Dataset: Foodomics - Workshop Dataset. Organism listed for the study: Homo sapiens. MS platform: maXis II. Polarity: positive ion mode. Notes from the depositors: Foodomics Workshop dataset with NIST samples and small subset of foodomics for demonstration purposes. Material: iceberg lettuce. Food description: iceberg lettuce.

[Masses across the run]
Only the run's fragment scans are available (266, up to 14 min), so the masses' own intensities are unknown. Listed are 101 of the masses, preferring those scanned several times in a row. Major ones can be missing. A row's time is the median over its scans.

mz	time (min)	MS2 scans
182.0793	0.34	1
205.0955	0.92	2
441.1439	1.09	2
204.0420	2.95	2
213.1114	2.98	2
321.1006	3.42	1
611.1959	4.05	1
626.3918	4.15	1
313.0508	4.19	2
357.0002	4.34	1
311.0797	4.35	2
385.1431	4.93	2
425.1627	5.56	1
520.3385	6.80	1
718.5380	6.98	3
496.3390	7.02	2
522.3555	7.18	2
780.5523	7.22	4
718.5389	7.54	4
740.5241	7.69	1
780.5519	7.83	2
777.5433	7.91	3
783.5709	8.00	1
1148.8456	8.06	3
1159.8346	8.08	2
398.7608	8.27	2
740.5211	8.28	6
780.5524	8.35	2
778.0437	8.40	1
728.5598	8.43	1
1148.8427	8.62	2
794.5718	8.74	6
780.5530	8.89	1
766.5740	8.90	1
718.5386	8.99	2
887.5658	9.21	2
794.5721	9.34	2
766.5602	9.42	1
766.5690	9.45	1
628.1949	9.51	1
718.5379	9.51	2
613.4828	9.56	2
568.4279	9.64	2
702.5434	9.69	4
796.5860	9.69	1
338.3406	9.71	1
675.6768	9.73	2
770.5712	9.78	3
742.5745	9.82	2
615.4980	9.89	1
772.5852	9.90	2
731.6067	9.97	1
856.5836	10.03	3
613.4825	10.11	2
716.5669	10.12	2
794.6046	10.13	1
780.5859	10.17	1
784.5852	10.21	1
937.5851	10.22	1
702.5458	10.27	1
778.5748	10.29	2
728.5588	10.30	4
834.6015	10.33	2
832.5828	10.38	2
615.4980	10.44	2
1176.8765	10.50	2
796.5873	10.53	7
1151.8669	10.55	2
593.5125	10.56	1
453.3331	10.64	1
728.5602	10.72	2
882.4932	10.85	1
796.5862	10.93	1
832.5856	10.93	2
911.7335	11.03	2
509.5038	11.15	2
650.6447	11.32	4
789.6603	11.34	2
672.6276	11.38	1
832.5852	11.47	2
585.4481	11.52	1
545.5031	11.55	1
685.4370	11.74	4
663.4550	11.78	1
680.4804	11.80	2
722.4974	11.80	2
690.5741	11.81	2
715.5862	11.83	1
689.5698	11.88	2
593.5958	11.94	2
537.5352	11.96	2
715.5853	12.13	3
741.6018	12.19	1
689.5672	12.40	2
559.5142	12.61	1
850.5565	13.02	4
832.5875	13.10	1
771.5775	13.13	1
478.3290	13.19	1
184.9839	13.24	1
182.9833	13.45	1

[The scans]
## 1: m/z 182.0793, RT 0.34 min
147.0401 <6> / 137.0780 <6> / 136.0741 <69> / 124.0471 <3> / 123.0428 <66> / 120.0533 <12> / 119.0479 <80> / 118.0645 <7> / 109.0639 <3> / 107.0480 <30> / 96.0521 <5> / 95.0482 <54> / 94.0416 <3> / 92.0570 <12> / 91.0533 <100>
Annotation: Level 2: Tyrosine | C9H11NO3 | [M+H]+ | c1cc(CC(N)C(=O)O)ccc1O.
Assigned peaks:
- 136.0741: C8H10NO+ tyrosine immonium
- 123.0428: C7H7O2+
- 119.0479: C8H7O+
- 107.0480: C7H7O+ hydroxybenzyl
- 95.0482: C6H7O+ (*c1ccc(O)cc1)
- 91.0533: C7H7+ benzyl/tropylium

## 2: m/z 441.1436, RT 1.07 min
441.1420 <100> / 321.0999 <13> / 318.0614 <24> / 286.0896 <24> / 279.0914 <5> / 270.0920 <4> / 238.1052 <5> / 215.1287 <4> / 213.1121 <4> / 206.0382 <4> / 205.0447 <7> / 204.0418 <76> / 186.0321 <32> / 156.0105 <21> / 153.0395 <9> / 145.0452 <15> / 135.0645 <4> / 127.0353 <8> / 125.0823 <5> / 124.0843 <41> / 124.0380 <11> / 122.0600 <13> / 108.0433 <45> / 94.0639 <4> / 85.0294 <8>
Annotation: [M+H]+ of C18H24N4O7S, probably Cc1cc(C)nc(NS(=O)(=O)c2ccc(NC3OC(CO)C(O)C(O)C3O)cc2)n1. (p = 0.75).
Candidates for C18H24N4O7S [M+H]+, with the chance of each:
- 75% Cc1cc(C)nc(NS(=O)(=O)c2ccc(NC3OC(CO)C(O)C(O)C3O)cc2)n1
- 25% other
Assigned peaks:
- 441.1420: C18H25N4O7S+ (precursor)
- 238.1052: C12H16NO4+
- 156.0105: C6H6NO2S+
- 124.0843: C6H10N3+ (*Nc1nc(C)cc(C)n1)
- 124.0380: C6H6NO2+
- 122.0600: C7H8NO+
- 108.0433: C6H6NO+
- 94.0639: C6H8N+
- 85.0294: C4H5O2+

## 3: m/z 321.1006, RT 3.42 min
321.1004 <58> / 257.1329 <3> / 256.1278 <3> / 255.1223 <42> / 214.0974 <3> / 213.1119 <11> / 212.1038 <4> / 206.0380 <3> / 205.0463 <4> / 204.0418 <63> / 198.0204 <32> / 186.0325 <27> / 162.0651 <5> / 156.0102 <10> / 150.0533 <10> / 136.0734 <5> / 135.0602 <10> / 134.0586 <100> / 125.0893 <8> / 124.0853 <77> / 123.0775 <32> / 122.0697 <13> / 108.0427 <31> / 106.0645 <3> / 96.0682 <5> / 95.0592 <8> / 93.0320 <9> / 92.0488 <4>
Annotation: Level 2: N4-Acetylsulfamethazine | C14H16N4O3S | [M+H]+ | CC(=O)Nc1ccc(S(=O)(=O)Nc2nc(C)cc(C)n2)cc1.
Assigned peaks:
- 321.1004: C14H17N4O3S+ (precursor)
- 255.1223: C14H15N4O+
- 213.1119: C12H13N4+
- 204.0418: C6H10N3O3S+
- 198.0204: C8H8NO3S+ (*S(=O)(=O)c1ccc(NC(C)=O)cc1)
- 186.0325: C6H8N3O2S+ (*S(=O)(=O)Nc1nc(C)cc(C)n1)
- 162.0651: C8H8N3O+
- 156.0102: C6H6NO2S+
- 150.0533: C8H8NO2+
- 136.0734: C8H10NO+ (*c1ccc(NC(C)=O)cc1)
- 134.0586: C8H8NO+ (*c1ccc(NC(C)=O)cc1)
- 124.0853: C6H10N3+ (*Nc1nc(C)cc(C)n1)
- 122.0697: C6H8N3+ (*Nc1nc(C)cc(C)n1)

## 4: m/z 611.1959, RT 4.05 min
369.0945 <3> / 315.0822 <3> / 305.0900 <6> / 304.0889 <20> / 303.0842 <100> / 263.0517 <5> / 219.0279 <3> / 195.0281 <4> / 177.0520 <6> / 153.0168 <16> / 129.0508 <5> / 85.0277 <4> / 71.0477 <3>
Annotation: Level 3: C28H34O15 | [M+H]+ | Neohesperidin or isomer | c1(OC2OC(CO)C(O)C(O)C2OC2OC(C)C(O)C(O)C2O)cc(O)c2c(c1)OC(c1ccc(OC)c(O)c1)CC2=O Ambiguous: 7-[(2-O-alpha-L-Rhamnopyranosyl-beta-D-glucopyranosyl)oxy]-4',5-dihydroxy-3'-methoxyflavanone (COc1cc(C2CC(=O)c3c(O)cc(OC4OC(CO)C(O)C(O)C4OC4OC(C)C(O)C(O)C4O)cc3O2)ccc1O) fits too.
Assigned peaks:
- 369.0945: C20H17O7+
- 303.0842: C16H15O6+
- 263.0517: C13H11O6+
- 219.0279: C11H7O5+
- 195.0281: C9H7O5+
- 177.0520: C10H9O3+
- 153.0168: C7H5O4+
- 85.0277: C4H5O2+
- 71.0477: C4H7O+

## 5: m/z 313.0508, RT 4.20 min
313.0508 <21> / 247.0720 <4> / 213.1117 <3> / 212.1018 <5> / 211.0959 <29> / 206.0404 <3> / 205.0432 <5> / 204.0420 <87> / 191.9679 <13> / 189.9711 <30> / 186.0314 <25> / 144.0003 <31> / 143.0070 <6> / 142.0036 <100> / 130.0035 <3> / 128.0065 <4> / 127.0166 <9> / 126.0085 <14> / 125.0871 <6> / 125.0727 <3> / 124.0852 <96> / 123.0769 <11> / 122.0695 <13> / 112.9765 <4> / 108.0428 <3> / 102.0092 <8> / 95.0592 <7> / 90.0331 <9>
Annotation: Tentatively Cc1cc(C)nc(NS(=O)(=O)c2ccc(N)c(Cl)c2)n1 (C12H13ClN4O2S, [M+H]+). (p = 0.65).
Candidates for C12H13ClN4O2S [M+H]+, with the chance of each:
- 65% Cc1cc(C)nc(NS(=O)(=O)c2ccc(N)c(Cl)c2)n1
- 5% Cc1cc(C)nc(NS(=O)(=O)c2ccc(N)cc2Cl)n1
- 30% other
Assigned peaks:
- 313.0508: C12H14ClN4O2S+ (precursor)
- 211.0959: C12H11N4+
- 189.9711: C6H5ClNO2S+
- 142.0036: C6H5ClNO+
- 126.0085: C6H5ClN+
- 124.0852: C6H10N3+
- 122.0695: C6H8N3+
- 95.0592: C5H7N2+
- 90.0331: C6H4N+

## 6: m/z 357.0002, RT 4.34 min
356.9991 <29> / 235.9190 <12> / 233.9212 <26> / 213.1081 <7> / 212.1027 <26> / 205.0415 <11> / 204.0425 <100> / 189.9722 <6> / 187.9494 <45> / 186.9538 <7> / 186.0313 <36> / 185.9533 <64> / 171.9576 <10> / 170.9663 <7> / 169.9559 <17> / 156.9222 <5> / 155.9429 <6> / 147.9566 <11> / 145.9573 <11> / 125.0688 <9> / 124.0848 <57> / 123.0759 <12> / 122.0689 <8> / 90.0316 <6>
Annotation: [M+H]+ of C12H13BrN4O2S, probably Cc1cc(C)nc(NS(=O)(=O)c2ccc(N)c(Br)c2)n1. (p = 0.72).
Candidates for C12H13BrN4O2S [M+H]+, with the chance of each:
- 72% Cc1cc(C)nc(NS(=O)(=O)c2ccc(N)c(Br)c2)n1
- 28% other
Assigned peaks:
- 356.9991: C12H14BrN4O2S+ (precursor)
- 233.9212: C6H5BrNO2S+ (*S(=O)(=O)c1ccc(N)c(Br)c1)
- 205.0415: C10H9N2OS+
- 186.0313: C6H8N3O2S+ (*S(=O)(=O)Nc1nc(C)cc(C)n1)
- 185.9533: C6H5BrNO+
- 155.9429: C5H3BrN+
- 145.9573: C4H5BrN+
- 125.0688: C6H9N2O+
- 124.0848: C6H10N3+ (*Nc1nc(C)cc(C)n1)
- 122.0689: C6H8N3+ (*Nc1nc(C)cc(C)n1)
- 90.0316: C6H4N+

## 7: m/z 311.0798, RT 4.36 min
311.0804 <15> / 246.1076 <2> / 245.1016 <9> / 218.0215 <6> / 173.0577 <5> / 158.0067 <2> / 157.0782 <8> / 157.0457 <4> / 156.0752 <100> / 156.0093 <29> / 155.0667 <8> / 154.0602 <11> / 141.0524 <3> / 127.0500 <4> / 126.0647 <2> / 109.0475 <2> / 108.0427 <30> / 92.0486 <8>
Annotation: [M+H]+ of C12H14N4O4S, probably Sulfadimethoxine, COc1cc(NS(=O)(=O)c2ccc(N)cc2)nc(OC)n1. (p = 0.79). Likely class: Benzene and substituted derivatives.
Candidates for C12H14N4O4S [M+H]+, with the chance of each:
- 79% Sulfadimethoxine, COc1cc(NS(=O)(=O)c2ccc(N)cc2)nc(OC)n1
- 9% sulphamoprine, COc1cc(OC)nc(NS(=O)(=O)c2ccc(N)cc2)n1
- 5% Sulfadoxine, COc1ncnc(NS(=O)(=O)c2ccc(N)cc2)c1OC
- 7% other
Assigned peaks:
- 311.0804: C12H15N4O4S+ (precursor)
- 245.1016: C12H13N4O2+
- 218.0215: C6H8N3O4S+ (*S(=O)(=O)Nc1cc(OC)nc(OC)n1)
- 156.0752: C6H10N3O2+ (*Nc1cc(OC)nc(OC)n1)
- 156.0093: C6H6NO2S+ (*S(=O)(=O)c1ccc(N)cc1)
- 154.0602: C6H8N3O2+ (*Nc1cc(OC)nc(OC)n1)
- 108.0427: C6H6NO+
- 92.0486: C6H6N+ (*c1ccc(N)cc1)

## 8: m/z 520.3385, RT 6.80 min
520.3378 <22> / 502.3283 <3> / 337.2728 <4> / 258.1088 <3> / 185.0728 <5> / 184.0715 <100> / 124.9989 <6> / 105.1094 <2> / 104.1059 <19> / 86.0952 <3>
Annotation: lysophosphatidylcholine; LPC 18:2; C26H50NO7P; [M+H]+.
Assigned peaks:
- 520.3378: C26H51NO7P+ (precursor)
- 337.2728: C21H37O3+
- 124.9989: C2H6O4P+
- 104.1059: C5H14NO+

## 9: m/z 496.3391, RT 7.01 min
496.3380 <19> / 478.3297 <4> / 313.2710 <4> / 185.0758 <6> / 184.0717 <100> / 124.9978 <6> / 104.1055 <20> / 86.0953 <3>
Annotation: Level 3: LPC 16:0 | C24H50NO7P | [M+H]+.
Assigned peaks:
- 496.3380: C24H51NO7P+ (precursor)
- 478.3297: C24H49NO6P+
- 124.9978: C2H6O4P+
- 104.1055: C5H14NO+

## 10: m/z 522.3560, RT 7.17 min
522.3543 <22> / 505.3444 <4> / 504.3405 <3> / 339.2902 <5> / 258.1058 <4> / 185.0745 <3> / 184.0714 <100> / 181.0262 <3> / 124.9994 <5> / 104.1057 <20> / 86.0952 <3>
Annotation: LPC 18:1, C26H52NO7P, [M+H]+; lysophosphatidylcholine by its class-specific fragments.
Assigned peaks:
- 522.3543: C26H53NO7P+ (precursor)
- 258.1058: C8H21NO6P+
- 124.9994: C2H6O4P+
- 104.1057: C5H14NO+

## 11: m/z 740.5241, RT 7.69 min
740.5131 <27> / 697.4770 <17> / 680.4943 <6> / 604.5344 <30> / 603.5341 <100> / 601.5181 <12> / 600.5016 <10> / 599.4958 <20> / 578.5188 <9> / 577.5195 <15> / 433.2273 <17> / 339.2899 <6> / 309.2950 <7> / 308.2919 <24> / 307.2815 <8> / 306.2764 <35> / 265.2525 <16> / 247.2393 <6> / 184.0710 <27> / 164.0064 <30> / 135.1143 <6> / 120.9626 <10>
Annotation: Tentatively LNAPE 18:2/N-18:2, CCCCCC=CCC=CCCCCCCCC(=O)NCCOP(=O)(O)OCC(O)COC(=O)CCCCCCCC=CCC=CCCCCC or a related isomer (C41H74NO8P, [M+H]+). (p = 0.53). Likely class: Glycerophospholipids.
Assigned peaks:
- 740.5131: C41H75NO8P+ (precursor)
- 697.4770: C39H70O8P+
- 680.4943: C39H71NO6P+
- 603.5341: C39H71O4+
- 601.5181: C39H69O4+
- 600.5016: C35H71NO4P+
- 599.4958: C39H67O4+
- 577.5195: C37H69O4+
- 433.2273: C21H38O7P+
- 308.2919: C20H38NO+
- 306.2764: C20H36NO+
- 265.2525: C18H33O+
- 247.2393: C18H31+
- 135.1143: C10H15+

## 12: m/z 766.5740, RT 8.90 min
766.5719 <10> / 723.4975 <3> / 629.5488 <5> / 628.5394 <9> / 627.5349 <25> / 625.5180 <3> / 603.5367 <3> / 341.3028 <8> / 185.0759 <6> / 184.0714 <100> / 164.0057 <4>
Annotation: Level 3: PC O-36:5 | C44H80NO7P | [M+H]+. Sum composition; the individual chains are not resolved.
Assigned peaks:
- 766.5719: C44H81NO7P+ (precursor)
- 629.5488: C41H73O4+
- 627.5349: C41H71O4+
- 341.3028: C21H41O3+

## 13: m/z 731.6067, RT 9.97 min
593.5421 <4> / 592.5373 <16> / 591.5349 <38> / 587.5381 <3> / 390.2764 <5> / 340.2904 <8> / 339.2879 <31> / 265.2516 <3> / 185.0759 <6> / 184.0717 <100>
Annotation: sphingomyelin; SM 36:1;O2; C41H83N2O6P; [M+H]+. Only the total of carbons and double bonds is known.

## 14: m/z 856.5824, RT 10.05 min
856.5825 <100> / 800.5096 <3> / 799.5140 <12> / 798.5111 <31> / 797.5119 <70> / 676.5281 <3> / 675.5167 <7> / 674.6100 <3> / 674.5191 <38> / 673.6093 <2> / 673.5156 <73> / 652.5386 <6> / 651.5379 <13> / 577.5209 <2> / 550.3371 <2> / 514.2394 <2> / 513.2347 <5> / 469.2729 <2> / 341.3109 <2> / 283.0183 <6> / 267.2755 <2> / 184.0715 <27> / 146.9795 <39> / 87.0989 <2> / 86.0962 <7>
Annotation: Tentatively the lipid PC 40:6 (C48H84NO8P, [M+Na]+). (p = 0.56).
Assigned peaks:
- 856.5825: C48H84NNaO8P+ (precursor)
- 513.2347: C27H39NaO6P+
- 146.9795: C2H5NaO4P+
- 86.0962: C5H12N+

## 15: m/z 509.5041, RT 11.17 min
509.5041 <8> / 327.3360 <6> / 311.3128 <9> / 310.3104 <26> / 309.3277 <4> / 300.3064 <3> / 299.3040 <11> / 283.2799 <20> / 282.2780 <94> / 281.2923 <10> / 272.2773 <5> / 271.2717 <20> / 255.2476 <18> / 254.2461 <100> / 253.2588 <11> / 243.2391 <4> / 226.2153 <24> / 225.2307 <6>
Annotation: Tentatively N-[2-(tetradecanoylamino)ethyl]hexadecanamide, CCCCCCCCCCCCCCCC(=O)NCCNC(=O)CCCCCCCCCCCCC or a related isomer (C32H64N2O2, [M+H]+). (p = 0.50).
Assigned peaks:
- 509.5041: C32H65N2O2+ (precursor)
- 327.3360: C20H43N2O+
- 310.3104: C20H40NO+
- 299.3040: C18H39N2O+
- 282.2780: C18H36NO+
- 281.2923: C18H37N2+
- 271.2717: C16H35N2O+
- 254.2461: C16H32NO+
- 226.2153: C14H28NO+
- 225.2307: C14H29N2+

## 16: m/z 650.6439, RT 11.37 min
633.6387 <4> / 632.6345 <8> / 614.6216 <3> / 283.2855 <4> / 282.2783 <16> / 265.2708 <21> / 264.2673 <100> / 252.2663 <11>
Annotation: [M+H]+ of Cer 18:1;O2/24:0, C42H83NO3 (rule-based lipid annotation). Double-bond positions are not determined.
Assigned peaks:
- 632.6345: C42H82NO2+
- 282.2783: C18H36NO+
- 264.2673: C18H34N+
- 252.2663: C17H34N+

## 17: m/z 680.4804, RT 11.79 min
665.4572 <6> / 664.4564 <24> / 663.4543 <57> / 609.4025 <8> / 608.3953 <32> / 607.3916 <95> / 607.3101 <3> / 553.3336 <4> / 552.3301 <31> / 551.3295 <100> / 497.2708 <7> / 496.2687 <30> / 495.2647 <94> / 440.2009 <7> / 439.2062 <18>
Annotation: [M+NH4]+ of C42H63O4P, probably Tris(2,4-di-tert-butylphenyl)phosphate, CC(C)(C)c1ccc(OP(=O)(Oc2ccc(C(C)(C)C)cc2C(C)(C)C)Oc2ccc(C(C)(C)C)cc2C(C)(C)C)c(C(C)(C)C)c1. (p = 0.80).
Candidates for C42H63O4P [M+NH4]+, with the chance of each:
- 80% Tris(2,4-di-tert-butylphenyl)phosphate, CC(C)(C)c1ccc(OP(=O)(Oc2ccc(C(C)(C)C)cc2C(C)(C)C)Oc2ccc(C(C)(C)C)cc2C(C)(C)C)c(C(C)(C)C)c1
- 20% other
Assigned peaks:
- 663.4543: C42H64O4P+
- 609.4025: C38H58O4P+
- 607.3916: C38H56O4P+
- 551.3295: C34H48O4P+
- 495.2647: C30H40O4P+

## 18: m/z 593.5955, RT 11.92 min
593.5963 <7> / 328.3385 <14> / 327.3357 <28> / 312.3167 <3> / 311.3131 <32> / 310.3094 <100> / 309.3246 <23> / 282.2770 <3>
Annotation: Tentatively CCCCCCCCCCCCCCCCCC(=O)NCCNC(=O)CCCCCCCCCCCCCCCCC or a related isomer (C38H76N2O2, [M+H]+). (p = 0.54).
Assigned peaks:
- 593.5963: C38H77N2O2+ (precursor)
- 327.3357: C20H43N2O+
- 310.3094: C20H40NO+
- 309.3246: C20H41N2+

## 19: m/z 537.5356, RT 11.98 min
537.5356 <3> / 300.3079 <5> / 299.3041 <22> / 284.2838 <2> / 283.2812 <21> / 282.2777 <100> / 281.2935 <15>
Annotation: Tentatively N-[2-(hexadecanoylamino)ethyl]hexadecanamide, CCCCCCCCCCCCCCCC(=O)NCCNC(=O)CCCCCCCCCCCCCCC or a related isomer (C34H68N2O2, [M+H]+). (p = 0.68).
Assigned peaks:
- 537.5356: C34H69N2O2+ (precursor)
- 299.3041: C18H39N2O+
- 282.2777: C18H36NO+
- 281.2935: C18H37N2+

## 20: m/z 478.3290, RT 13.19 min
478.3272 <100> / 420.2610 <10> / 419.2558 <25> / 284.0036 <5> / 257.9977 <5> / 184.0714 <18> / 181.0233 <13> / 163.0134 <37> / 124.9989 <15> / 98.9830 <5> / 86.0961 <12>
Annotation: Probably LPC O-16:2, C24H48NO6P, as [M+H]+. (p = 0.71).
Assigned peaks:
- 478.3272: C24H49NO6P+ (precursor)
- 419.2558: C21H40O6P+
- 181.0233: C5H10O5P+
- 163.0134: C5H8O4P+
- 124.9989: C2H6O4P+
- 98.9830: H4O4P+
- 86.0961: C5H12N+

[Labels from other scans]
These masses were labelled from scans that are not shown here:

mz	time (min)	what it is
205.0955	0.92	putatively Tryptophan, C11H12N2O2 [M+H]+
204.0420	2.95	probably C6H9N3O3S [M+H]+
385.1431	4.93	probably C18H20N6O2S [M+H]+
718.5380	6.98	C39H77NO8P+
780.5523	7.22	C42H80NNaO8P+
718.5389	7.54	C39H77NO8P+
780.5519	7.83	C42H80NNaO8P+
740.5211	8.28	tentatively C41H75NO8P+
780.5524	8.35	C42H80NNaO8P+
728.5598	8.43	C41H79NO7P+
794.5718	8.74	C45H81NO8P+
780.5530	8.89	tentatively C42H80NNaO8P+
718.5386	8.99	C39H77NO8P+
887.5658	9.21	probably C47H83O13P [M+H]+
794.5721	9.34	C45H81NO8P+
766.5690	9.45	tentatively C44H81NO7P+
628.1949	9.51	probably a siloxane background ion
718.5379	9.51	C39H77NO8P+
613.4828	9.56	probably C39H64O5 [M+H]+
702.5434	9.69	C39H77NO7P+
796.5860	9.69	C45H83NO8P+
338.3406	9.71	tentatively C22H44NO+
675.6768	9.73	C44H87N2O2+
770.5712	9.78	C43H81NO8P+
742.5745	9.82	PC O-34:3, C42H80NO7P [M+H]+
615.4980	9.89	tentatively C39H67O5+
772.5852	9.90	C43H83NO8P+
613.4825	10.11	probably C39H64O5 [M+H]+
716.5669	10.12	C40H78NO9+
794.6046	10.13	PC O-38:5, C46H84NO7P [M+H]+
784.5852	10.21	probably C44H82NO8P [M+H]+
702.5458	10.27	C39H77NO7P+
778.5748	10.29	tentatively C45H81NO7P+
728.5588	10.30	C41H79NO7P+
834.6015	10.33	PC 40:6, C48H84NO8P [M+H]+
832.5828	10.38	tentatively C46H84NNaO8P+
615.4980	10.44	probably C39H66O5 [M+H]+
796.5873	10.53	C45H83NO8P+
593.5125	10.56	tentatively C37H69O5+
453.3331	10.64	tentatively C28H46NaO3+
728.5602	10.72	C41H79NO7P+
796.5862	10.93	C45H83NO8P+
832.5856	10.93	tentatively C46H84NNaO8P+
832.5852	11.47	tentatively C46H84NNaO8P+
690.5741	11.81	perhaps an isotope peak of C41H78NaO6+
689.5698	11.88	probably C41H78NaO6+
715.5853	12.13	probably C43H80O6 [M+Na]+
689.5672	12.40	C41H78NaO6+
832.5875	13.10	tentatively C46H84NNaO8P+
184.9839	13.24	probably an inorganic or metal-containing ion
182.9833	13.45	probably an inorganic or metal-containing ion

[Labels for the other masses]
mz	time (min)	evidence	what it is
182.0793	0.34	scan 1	putatively Tyrosine, C9H11NO3 [M+H]+
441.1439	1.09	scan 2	likely Cc1cc(C)nc(NS(=O)(=O)c2ccc(NC3OC(CO)C(O)C(O)C3O)cc2)n1, C18H24N4O7S [M+H]+
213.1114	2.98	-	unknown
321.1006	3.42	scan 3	putatively N4-Acetylsulfamethazine, C14H16N4O3S [M+H]+
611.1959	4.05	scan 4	tentatively Neohesperidin or an isomer, C28H34O15 [M+H]+
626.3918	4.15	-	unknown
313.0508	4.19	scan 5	tentatively Cc1cc(C)nc(NS(=O)(=O)c2ccc(N)c(Cl)c2)n1, C12H13ClN4O2S [M+H]+, often an added standard
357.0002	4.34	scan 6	likely Cc1cc(C)nc(NS(=O)(=O)c2ccc(N)c(Br)c2)n1, C12H13BrN4O2S [M+H]+
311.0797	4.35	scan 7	likely Sulfadimethoxine, C12H14N4O4S [M+H]+, often an added standard
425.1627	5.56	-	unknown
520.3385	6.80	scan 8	LPC 18:2, C26H50NO7P [M+H]+
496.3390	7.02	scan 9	LPC 16:0, C24H50NO7P [M+H]+
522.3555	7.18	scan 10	LPC 18:1, C26H52NO7P [M+H]+
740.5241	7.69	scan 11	tentatively LNAPE 18:2/N-18:2 or an isomer, C41H74NO8P [M+H]+
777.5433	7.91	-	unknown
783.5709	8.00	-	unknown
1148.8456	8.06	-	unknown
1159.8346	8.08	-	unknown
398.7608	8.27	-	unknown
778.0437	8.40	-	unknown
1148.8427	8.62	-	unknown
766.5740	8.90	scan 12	PC O-36:5, C44H80NO7P [M+H]+
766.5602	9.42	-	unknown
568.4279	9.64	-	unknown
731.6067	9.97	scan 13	SM 36:1;O2, C41H83N2O6P [M+H]+
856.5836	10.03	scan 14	tentatively PC 40:6, C48H84NO8P [M+Na]+
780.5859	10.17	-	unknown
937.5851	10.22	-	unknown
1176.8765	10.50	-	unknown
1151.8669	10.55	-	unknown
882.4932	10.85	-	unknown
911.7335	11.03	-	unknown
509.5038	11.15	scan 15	tentatively N-[2-(tetradecanoylamino)ethyl]hexadecanamide or an isomer, C32H64N2O2 [M+H]+, usually a lab contaminant
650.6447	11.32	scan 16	Cer 18:1;O2/24:0, C42H83NO3 [M+H]+
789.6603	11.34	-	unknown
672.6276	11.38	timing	probably [M+Na]+ of the molecule that gives 650.6447 (Cer 18:1;O2/24:0)
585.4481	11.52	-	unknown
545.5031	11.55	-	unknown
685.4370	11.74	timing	probably [M+Na]+ of the molecule that gives 680.4804 (likely Tris(2,4-di-tert-butylphenyl)phosphate), usually a lab contaminant
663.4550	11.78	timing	probably [M+H]+ of the molecule that gives 680.4804 (likely Tris(2,4-di-tert-butylphenyl)phosphate), usually a lab contaminant
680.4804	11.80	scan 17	likely Tris(2,4-di-tert-butylphenyl)phosphate, C42H63O4P [M+NH4]+, usually a lab contaminant
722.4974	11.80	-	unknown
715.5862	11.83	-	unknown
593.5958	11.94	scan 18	tentatively CCCCCCCCCCCCCCCCCC(=O)NCCNC(=O)CCCCCCCCCCCCCCCCC or an isomer, C38H76N2O2 [M+H]+, usually a lab contaminant
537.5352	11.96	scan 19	tentatively N-[2-(hexadecanoylamino)ethyl]hexadecanamide or an isomer, C34H68N2O2 [M+H]+, usually a lab contaminant
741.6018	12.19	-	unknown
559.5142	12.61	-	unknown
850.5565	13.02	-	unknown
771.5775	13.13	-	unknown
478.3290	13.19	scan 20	likely LPC O-16:2, C24H48NO6P [M+H]+

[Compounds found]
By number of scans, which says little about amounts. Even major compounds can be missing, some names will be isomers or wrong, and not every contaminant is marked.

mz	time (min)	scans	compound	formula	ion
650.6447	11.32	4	Cer 18:1;O2/24:0	C42H83NO3	[M+H]+
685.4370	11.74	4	likely Tris(2,4-di-tert-butylphenyl)phosphate, usually a lab contaminant	C42H63O4P	probably [M+Na]+
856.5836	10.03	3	tentatively PC 40:6	C48H84NO8P	[M+Na]+
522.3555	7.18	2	LPC 18:1	C26H52NO7P	[M+H]+
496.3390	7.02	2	LPC 16:0	C24H50NO7P	[M+H]+
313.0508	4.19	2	tentatively Cc1cc(C)nc(NS(=O)(=O)c2ccc(N)c(Cl)c2)n1, often an added standard	C12H13ClN4O2S	[M+H]+
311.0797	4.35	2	likely Sulfadimethoxine, often an added standard	C12H14N4O4S	[M+H]+
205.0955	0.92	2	putatively Tryptophan	C11H12N2O2	[M+H]+
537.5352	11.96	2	tentatively N-[2-(hexadecanoylamino)ethyl]hexadecanamide or an isomer, usually a lab contaminant	C34H68N2O2	[M+H]+
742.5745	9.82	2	PC O-34:3	C42H80NO7P	[M+H]+
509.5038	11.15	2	tentatively N-[2-(tetradecanoylamino)ethyl]hexadecanamide or an isomer, usually a lab contaminant	C32H64N2O2	[M+H]+
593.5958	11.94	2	tentatively CCCCCCCCCCCCCCCCCC(=O)NCCNC(=O)CCCCCCCCCCCCCCCCC or an isomer, usually a lab contaminant	C38H76N2O2	[M+H]+
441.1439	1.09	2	likely Cc1cc(C)nc(NS(=O)(=O)c2ccc(NC3OC(CO)C(O)C(O)C3O)cc2)n1	C18H24N4O7S	[M+H]+
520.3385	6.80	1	LPC 18:2	C26H50NO7P	[M+H]+
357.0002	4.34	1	likely Cc1cc(C)nc(NS(=O)(=O)c2ccc(N)c(Br)c2)n1	C12H13BrN4O2S	[M+H]+
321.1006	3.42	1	putatively N4-Acetylsulfamethazine	C14H16N4O3S	[M+H]+
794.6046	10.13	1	PC O-38:5	C46H84NO7P	[M+H]+
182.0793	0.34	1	putatively Tyrosine	C9H11NO3	[M+H]+
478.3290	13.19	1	likely LPC O-16:2	C24H48NO6P	[M+H]+
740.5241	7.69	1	tentatively LNAPE 18:2/N-18:2 or an isomer	C41H74NO8P	[M+H]+
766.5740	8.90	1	PC O-36:5	C44H80NO7P	[M+H]+
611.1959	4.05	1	tentatively Neohesperidin or an isomer	C28H34O15	[M+H]+
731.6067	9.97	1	SM 36:1;O2	C41H83N2O6P	[M+H]+